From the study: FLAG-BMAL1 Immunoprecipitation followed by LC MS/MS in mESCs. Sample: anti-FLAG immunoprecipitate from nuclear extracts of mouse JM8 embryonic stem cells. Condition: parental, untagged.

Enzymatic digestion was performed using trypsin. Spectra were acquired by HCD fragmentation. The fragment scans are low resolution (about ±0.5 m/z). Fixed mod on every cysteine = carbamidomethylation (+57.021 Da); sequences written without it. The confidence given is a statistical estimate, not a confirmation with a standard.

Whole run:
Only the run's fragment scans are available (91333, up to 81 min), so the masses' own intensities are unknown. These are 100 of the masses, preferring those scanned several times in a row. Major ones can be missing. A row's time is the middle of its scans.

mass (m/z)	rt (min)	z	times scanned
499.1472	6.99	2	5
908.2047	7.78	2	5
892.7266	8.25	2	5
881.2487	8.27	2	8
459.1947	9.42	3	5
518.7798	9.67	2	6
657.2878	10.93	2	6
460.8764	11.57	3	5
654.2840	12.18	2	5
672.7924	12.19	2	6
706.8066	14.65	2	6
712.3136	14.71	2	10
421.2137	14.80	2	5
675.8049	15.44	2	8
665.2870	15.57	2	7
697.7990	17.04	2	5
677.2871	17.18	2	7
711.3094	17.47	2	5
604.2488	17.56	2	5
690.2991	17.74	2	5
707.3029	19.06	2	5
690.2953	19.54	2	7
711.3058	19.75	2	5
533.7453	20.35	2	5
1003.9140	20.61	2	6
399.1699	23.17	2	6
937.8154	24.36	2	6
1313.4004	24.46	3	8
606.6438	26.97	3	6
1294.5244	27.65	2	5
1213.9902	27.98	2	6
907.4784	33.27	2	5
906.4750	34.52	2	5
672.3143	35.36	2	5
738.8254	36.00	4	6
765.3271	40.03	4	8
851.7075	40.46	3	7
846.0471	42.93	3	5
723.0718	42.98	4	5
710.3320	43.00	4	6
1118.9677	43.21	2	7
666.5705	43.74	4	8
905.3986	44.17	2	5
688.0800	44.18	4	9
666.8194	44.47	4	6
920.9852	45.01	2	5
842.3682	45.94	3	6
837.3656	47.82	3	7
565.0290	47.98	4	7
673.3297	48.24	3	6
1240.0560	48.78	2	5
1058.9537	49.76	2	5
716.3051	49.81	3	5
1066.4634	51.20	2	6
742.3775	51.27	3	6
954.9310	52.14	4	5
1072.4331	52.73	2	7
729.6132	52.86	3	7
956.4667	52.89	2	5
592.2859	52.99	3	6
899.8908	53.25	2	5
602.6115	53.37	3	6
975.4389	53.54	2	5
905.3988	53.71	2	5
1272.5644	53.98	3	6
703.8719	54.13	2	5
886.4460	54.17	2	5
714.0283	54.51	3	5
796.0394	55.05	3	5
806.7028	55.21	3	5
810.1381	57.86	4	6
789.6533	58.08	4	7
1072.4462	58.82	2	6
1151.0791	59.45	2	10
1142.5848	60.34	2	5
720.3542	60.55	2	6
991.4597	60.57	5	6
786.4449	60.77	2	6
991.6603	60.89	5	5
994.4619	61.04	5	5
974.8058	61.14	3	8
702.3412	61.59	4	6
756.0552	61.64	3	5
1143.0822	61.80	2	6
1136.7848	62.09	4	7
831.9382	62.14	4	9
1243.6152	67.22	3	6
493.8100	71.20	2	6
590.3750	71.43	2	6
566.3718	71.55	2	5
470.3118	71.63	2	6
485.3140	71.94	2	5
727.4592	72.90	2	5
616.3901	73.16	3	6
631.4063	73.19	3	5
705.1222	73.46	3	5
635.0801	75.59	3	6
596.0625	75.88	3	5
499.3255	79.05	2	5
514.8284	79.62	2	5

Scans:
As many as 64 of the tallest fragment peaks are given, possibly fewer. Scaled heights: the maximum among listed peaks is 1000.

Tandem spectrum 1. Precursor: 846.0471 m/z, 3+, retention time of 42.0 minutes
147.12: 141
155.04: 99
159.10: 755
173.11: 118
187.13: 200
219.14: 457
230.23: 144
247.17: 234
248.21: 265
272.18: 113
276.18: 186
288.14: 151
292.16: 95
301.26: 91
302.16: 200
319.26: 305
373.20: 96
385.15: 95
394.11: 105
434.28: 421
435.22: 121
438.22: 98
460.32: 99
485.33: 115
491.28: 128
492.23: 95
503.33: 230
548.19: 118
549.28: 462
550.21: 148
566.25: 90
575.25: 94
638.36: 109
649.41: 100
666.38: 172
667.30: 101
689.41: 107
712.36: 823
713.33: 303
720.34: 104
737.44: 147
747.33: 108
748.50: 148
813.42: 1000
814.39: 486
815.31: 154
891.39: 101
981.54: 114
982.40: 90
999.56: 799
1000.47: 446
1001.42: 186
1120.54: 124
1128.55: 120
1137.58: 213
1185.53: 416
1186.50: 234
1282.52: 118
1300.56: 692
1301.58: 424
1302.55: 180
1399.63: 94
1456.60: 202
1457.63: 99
Ion assignments:
- 147.12: y1
- 248.21: y2
- 319.26: y3
- 434.28: y4
- 549.28: y5
- 712.36: y6
- 813.42: y7
- 999.56: y8
- 1128.55: y9
- 1185.53: y10
- 1300.56: y11
- 1399.63: y12
- 1456.60: y13
- 247.17: b2
- 503.33: b4
- 666.38: b5
- 737.44: b6
- 1137.58: b10
- 230.23: y2-H2O
- 301.26: y3-H2O
- 302.16: y3-NH3
- 981.54: y8-H2O
- 1282.52: y11-H2O
- 891.39: y16-H2O++
- 485.33: b4-H2O
- 649.41: b5-NH3
- 1120.54: b10-NH3
- 219.14: a2
- 159.10: immonium W
- 435.22: y4 M+1
- 550.21: y5 M+1
- 713.33: y6 M+1
- 814.39: y7 M+1
- 982.40: y8-H2O M+1
- 1000.47: y8 M+1
- 1186.50: y10 M+1
- 1301.58: y11 M+1
- 1457.63: y13 M+1
Rank 1: VFKQYANDNGVDGEWTYDDATK
Probability correct: 0.99
Also possible: none
Source protein: Immunoglobulin G-binding protein G (spg, P06654, Streptococcus sp.), a common contaminant

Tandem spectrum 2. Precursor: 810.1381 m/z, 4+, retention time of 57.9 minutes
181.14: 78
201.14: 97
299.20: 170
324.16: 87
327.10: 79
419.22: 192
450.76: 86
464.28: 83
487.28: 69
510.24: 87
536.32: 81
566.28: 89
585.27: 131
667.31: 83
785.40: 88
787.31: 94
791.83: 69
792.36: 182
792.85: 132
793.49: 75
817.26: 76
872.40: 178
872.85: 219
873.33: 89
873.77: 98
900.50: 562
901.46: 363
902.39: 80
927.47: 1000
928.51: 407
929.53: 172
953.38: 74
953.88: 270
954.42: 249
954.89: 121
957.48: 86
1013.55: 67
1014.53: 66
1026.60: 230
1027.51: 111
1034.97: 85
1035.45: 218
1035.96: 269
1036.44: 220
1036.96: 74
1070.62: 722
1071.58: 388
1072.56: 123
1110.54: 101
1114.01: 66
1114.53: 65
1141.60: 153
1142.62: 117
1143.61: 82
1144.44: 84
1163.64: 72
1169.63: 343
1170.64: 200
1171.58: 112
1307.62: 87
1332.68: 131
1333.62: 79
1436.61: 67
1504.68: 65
Ion assignments:
- 419.22: y5
- 566.28: y6
- 667.31: y7
- 927.47: y9
- 464.28: y9++
- 1026.60: y10
- 1163.64: y11
- 1307.62: y13
- 792.36: y15++
- 953.38: y17++
- 1035.45: y18++
- 201.14: b2
- 785.40: b7
- 900.50: b8
- 450.76: b8++
- 1013.55: b9
- 1070.62: b10
- 1332.68: b12
- 1141.60: a11
- 585.27: b5 or b11++
- 872.40: y16++ or a8
- 1169.63: b11 or y21++
- 901.46: b8 M+1
- 928.51: y9 M+1
- 1027.51: y10 M+1
- 1071.58: b10 M+1
- 1333.62: b12 M+1
Rank 1: ISRVEAEDLGVYYCFQGSHVPYTFGGGTK
Probability correct: 0.99
Also possible: none
Source protein: a variant or close relative of If kappa light chain (Igkc, A2NHM3)

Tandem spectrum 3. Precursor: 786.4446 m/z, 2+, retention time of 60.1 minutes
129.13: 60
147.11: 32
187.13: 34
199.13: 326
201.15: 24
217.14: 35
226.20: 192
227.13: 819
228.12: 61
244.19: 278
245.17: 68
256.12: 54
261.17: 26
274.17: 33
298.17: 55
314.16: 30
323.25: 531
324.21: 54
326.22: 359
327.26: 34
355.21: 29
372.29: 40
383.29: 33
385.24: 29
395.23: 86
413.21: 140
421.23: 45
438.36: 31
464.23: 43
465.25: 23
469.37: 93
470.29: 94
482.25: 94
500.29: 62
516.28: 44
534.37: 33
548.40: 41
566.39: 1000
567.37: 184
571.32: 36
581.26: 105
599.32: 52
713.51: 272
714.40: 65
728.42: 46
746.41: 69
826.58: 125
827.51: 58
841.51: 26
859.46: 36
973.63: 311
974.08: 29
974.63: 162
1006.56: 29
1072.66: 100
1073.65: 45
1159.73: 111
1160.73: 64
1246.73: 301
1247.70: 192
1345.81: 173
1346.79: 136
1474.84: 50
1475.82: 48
Ion assignments:
- 147.11: y1
- 244.19: y2
- 372.29: y3
- 469.37: y4
- 566.39: y5
- 713.51: y6
- 826.58: y7
- 973.63: y8
- 1072.66: y9
- 1159.73: y10
- 1246.73: y11
- 1345.81: y12
- 1474.84: y13
- 227.13: b2
- 326.22: b3
- 413.21: b4
- 500.29: b5
- 599.32: b6
- 746.41: b7
- 859.46: b8
- 1006.56: b9
- 129.13: y1-H2O
- 226.20: y2-H2O
- 355.21: y3-NH3
- 548.40: y5-H2O
- 395.23: b4-H2O
- 482.25: b5-H2O
- 581.26: b6-H2O
- 728.42: b7-H2O
- 841.51: b8-H2O
- 199.13: a2
- 298.17: a3
- 385.24: a4
- 571.32: a6
- 567.37: y5 M+1
- 714.40: y6 M+1
- 827.51: y7 M+1
- 1073.65: y9 M+1
- 1160.73: y10 M+1
- 1247.70: y11 M+1
- 1346.79: y12 M+1
- 1475.82: y13 M+1
Rank 1: PEVSSVFIFPPKPK
Probability correct: 0.99
Also possible: none
Source protein: Ig gamma-1 chain C region, membrane-bound form (Ighg1, P01869)

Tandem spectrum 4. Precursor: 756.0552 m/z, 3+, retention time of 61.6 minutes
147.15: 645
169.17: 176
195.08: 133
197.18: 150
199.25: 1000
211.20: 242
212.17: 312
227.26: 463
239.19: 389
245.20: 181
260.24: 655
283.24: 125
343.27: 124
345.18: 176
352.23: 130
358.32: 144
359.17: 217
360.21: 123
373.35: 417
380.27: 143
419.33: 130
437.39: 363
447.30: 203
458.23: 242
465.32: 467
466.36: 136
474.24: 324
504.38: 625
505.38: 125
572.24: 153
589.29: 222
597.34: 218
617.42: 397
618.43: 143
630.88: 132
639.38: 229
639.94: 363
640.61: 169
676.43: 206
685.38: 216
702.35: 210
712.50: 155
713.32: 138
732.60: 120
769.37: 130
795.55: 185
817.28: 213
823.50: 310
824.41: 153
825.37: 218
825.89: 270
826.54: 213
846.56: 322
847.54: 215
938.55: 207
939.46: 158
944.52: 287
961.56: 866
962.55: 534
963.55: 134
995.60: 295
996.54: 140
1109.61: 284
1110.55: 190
Ion assignments:
- 147.15: y1
- 260.24: y2
- 373.35: y3
- 504.38: y4
- 617.42: y5
- 732.60: y6
- 846.56: y7
- 961.56: y8
- 227.26: b2
- 465.32: b4
- 676.43: b6
- 823.50: b7
- 825.37: b15++
- 944.52: y8-NH3
- 447.30: b4-H2O
- 938.55: b17-H2O++
- 199.25: a2
- 795.55: a7
- 466.36: b4 M+1
- 505.38: y4 M+1
- 618.43: y5 M+1
- 824.41: b7 M+1
- 847.54: y7 M+1
- 962.55: y8 M+1
Rank 1: IITHPNFNGN[Ammonia-loss]TLDNDIMLIK
Probability correct: 0.35
Also possible: IITHPNFN[Ammonia-loss]GNTLDNDIMLIK [0.35]
Too few site-determining ions to place the modification firmly.
Source protein: Trypsin (P00761, Sus scrofa), a common contaminant, if the peptide is right

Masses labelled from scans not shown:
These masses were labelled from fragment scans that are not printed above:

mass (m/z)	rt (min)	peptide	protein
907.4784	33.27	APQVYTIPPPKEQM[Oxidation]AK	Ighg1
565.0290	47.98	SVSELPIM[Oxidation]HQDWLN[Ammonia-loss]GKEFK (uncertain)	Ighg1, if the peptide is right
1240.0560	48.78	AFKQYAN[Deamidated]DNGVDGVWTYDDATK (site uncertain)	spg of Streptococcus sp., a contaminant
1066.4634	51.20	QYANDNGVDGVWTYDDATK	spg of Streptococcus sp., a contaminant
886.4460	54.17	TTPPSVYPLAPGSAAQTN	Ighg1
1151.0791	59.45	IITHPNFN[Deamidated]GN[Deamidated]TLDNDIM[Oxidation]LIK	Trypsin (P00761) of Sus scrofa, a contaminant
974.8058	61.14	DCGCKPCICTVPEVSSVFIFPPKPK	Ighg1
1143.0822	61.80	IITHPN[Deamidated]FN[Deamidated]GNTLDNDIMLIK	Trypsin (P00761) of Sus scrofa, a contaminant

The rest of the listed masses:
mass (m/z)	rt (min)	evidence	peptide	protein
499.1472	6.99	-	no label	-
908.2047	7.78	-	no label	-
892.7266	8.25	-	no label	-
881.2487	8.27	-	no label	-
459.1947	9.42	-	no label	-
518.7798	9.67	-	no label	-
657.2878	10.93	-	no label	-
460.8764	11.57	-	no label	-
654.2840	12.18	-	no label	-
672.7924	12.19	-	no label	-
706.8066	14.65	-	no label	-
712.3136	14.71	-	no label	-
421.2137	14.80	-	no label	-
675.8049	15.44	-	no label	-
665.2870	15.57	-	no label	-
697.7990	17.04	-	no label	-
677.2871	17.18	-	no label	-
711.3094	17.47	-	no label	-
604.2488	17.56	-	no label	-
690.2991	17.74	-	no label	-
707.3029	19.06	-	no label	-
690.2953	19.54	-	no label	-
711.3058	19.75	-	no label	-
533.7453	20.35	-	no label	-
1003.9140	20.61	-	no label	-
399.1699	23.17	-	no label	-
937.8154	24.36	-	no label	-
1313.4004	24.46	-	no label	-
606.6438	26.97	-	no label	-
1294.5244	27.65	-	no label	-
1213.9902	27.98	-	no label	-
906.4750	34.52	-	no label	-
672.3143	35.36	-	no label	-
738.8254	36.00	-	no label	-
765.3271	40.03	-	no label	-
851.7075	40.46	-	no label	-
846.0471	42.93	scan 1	VFKQYANDNGVDGEWTYDDATK	spg of Streptococcus sp., a contaminant
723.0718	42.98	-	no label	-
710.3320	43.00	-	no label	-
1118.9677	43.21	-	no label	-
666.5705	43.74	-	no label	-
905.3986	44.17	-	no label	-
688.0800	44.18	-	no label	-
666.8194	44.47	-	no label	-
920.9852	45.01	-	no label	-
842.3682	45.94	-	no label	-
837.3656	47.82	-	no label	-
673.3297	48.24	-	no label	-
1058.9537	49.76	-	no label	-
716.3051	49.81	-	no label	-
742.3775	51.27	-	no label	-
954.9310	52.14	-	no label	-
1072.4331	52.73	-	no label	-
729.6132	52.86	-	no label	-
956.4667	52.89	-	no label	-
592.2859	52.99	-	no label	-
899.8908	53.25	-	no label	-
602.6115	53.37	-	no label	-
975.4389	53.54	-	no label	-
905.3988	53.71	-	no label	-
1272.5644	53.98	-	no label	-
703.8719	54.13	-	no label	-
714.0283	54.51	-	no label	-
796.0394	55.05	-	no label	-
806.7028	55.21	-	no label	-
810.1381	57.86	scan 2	ISRVEAEDLGVYYCFQGSHVPYTFGGGTK	a variant or close relative of Igkc
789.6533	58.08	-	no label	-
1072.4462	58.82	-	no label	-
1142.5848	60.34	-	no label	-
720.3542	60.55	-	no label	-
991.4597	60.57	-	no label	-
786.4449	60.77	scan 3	PEVSSVFIFPPKPK	Ighg1
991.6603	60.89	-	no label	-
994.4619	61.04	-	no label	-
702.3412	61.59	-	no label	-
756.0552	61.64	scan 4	IITHPNFNGN[Ammonia-loss]TLDNDIMLIK (only a guess)	Trypsin (P00761) of Sus scrofa, a contaminant, if the peptide is right
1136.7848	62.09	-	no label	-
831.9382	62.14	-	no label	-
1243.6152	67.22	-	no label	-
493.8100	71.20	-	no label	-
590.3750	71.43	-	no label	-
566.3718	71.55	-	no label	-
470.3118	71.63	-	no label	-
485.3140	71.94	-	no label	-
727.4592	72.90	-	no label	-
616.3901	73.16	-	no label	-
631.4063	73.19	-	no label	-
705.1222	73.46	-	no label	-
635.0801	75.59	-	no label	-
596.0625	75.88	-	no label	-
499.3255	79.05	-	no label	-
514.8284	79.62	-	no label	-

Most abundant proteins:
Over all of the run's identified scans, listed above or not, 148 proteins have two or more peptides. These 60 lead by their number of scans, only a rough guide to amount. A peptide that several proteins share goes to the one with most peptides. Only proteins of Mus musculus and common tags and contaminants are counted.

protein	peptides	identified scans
Ig gamma-1 chain C region, membrane-bound form (Ighg1, P01869)	128	725
Immunoglobulin G-binding protein G (spg, P06654, Streptococcus sp.), a common contaminant	99	492
If kappa light chain (Igkc, A2NHM3)	86	395
Trypsin (P00761, Sus scrofa), a common contaminant	56	282
Keratin, type II cytoskeletal 1 (KRT1, P04264, Homo sapiens), a common contaminant	58	132
Keratin, type I cytoskeletal 9 (KRT9, P35527, Homo sapiens), a common contaminant	43	116
Keratin, type I cytoskeletal 10 (KRT10, P13645, Homo sapiens), a common contaminant	38	75
Keratin, type II cytoskeletal 2 epidermal (KRT2, P35908, Homo sapiens), a common contaminant	49	70
Actin, cytoplasmic 1 (Actb, P60710)	35	70
Myosin-9 (Myh9, Q8VDD5)	47	57
Little elongation complex subunit 1 (Ice1, E9Q286)	33	42
Keratin, type I cytoskeletal 14 (KRT14, P02533, Homo sapiens), a common contaminant	22	32
Probable helicase senataxin (Setx, A2AKX3)	28	31
LIM domain and actin-binding protein 1 (Lima1, Q9ERG0)	18	22
Unconventional myosin-Ib (Myo1b, P46735)	18	22
Unconventional myosin-Ic (Myo1c, Q9WTI7)	17	20
Anti-dectin-1 15E2 heavy chain (A0A097PUH2)	14	20
Serine/threonine-protein kinase 38 (Stk38, Q91VJ4)	13	20
Progranulin (Grn, P28798)	12	20
Heterogeneous nuclear ribonucleoprotein M (Hnrnpm, Q9D0E1)	15	19
Large ribosomal subunit protein eL13 (Rpl13, P47963)	13	18
Igh protein (Igh, Q6PJB2) (or a close relative)	9	18
Albumin (Alb, P07724)	13	17
Keratin, type II cytoskeletal 5 (KRT5, P13647, Homo sapiens), a common contaminant	12	17
Myosin-10 (Myh10, Q61879)	13	14
Small ribosomal subunit protein eS6 (Rps6, P62754)	12	14
Hornerin (HRNR, Q86YZ3, Homo sapiens), a common contaminant	10	14
RNA polymerase II elongation factor ELL (Ell, O08856)	11	13
Keratin, type II cytoskeletal 5 (Krt5, Q922U2), a common contaminant	10	13
Histone H1.3 (H1-3, P43277)	7	13
Thyroid hormone receptor-associated protein 3 (Thrap3, Q569Z6)	10	12
Heterogeneous nuclear ribonucleoprotein F (Hnrnpf, Q9Z2X1)	7	12
Large ribosomal subunit protein eL24 (Rpl24, Q8BP67)	7	12
Zinc finger and BTB domain-containing protein 24 (Zbtb24, Q80X44)	9	11
Serine/arginine repetitive matrix protein 2 (Srrm2, Q8BTI8)	10	10
Desmoplakin (Dsp, E9Q557)	9	10
Zinc finger protein 600 (Zfp600, A2A7V0)	9	10
Keratin, type II cytoskeletal 6A (KRT6A, P02538, Homo sapiens), a common contaminant	8	10
Albumin (ALB, P02768, Homo sapiens), a common contaminant	9	9
ADP/ATP translocase 2 (Slc25a5, P51881)	7	9
Anti-lox-1 15C4 light chain (A0A097PUG4)	7	9
IgL2 (IGLC2, A0A4E9FSP6)	6	9
Catenin alpha-1 (Ctnna1, P26231)	5	9
MICOS complex subunit Mic60 (Immt, Q8CAQ8)	8	8
Immunoglobulin kappa chain variable 6-17 (Igkv6-17, P01633)	6	8
Myb-binding protein 1A (Mybbp1a, Q7TPV4)	7	7
Keratin, type I cytoskeletal 16 (KRT16, P08779, Homo sapiens), a common contaminant	6	7
Dermcidin (DCD, P81605, Homo sapiens), a common contaminant	5	7
Monoclonal 11D8 anti-human butyrylcholinesterase (BChE) heavy chain (A0A0M4KM70)	5	7
Junction plakoglobin (Jup, Q02257)	6	6
Zinc finger protein 655 (Znf655, Q9CZP3)	6	6
Multiple myeloma tumor-associated protein 2 homolog (Mmtag2, Q99LX5)	5	6
Bcl-2-associated transcription factor 1 (Bclaf1, Q8K019)	5	6
PR domain zinc finger protein 2 (Prdm2, A2A7B5)	5	6
Histone H1.5 (H1-5, P43276)	4	6
Immunoglobulin kappa variable 8-28 (Igkv8-28, A0A0G2JE47)	4	6
Myosin regulatory light chain 12B (Myl12b, Q3THE2)	3	6
Catenin delta-1 (Ctnnd1, P30999)	5	5
ATP-dependent RNA helicase A (Dhx9, O70133)	5	5
Retinitis pigmentosa 9 protein homolog (rp9, P97762)	5	5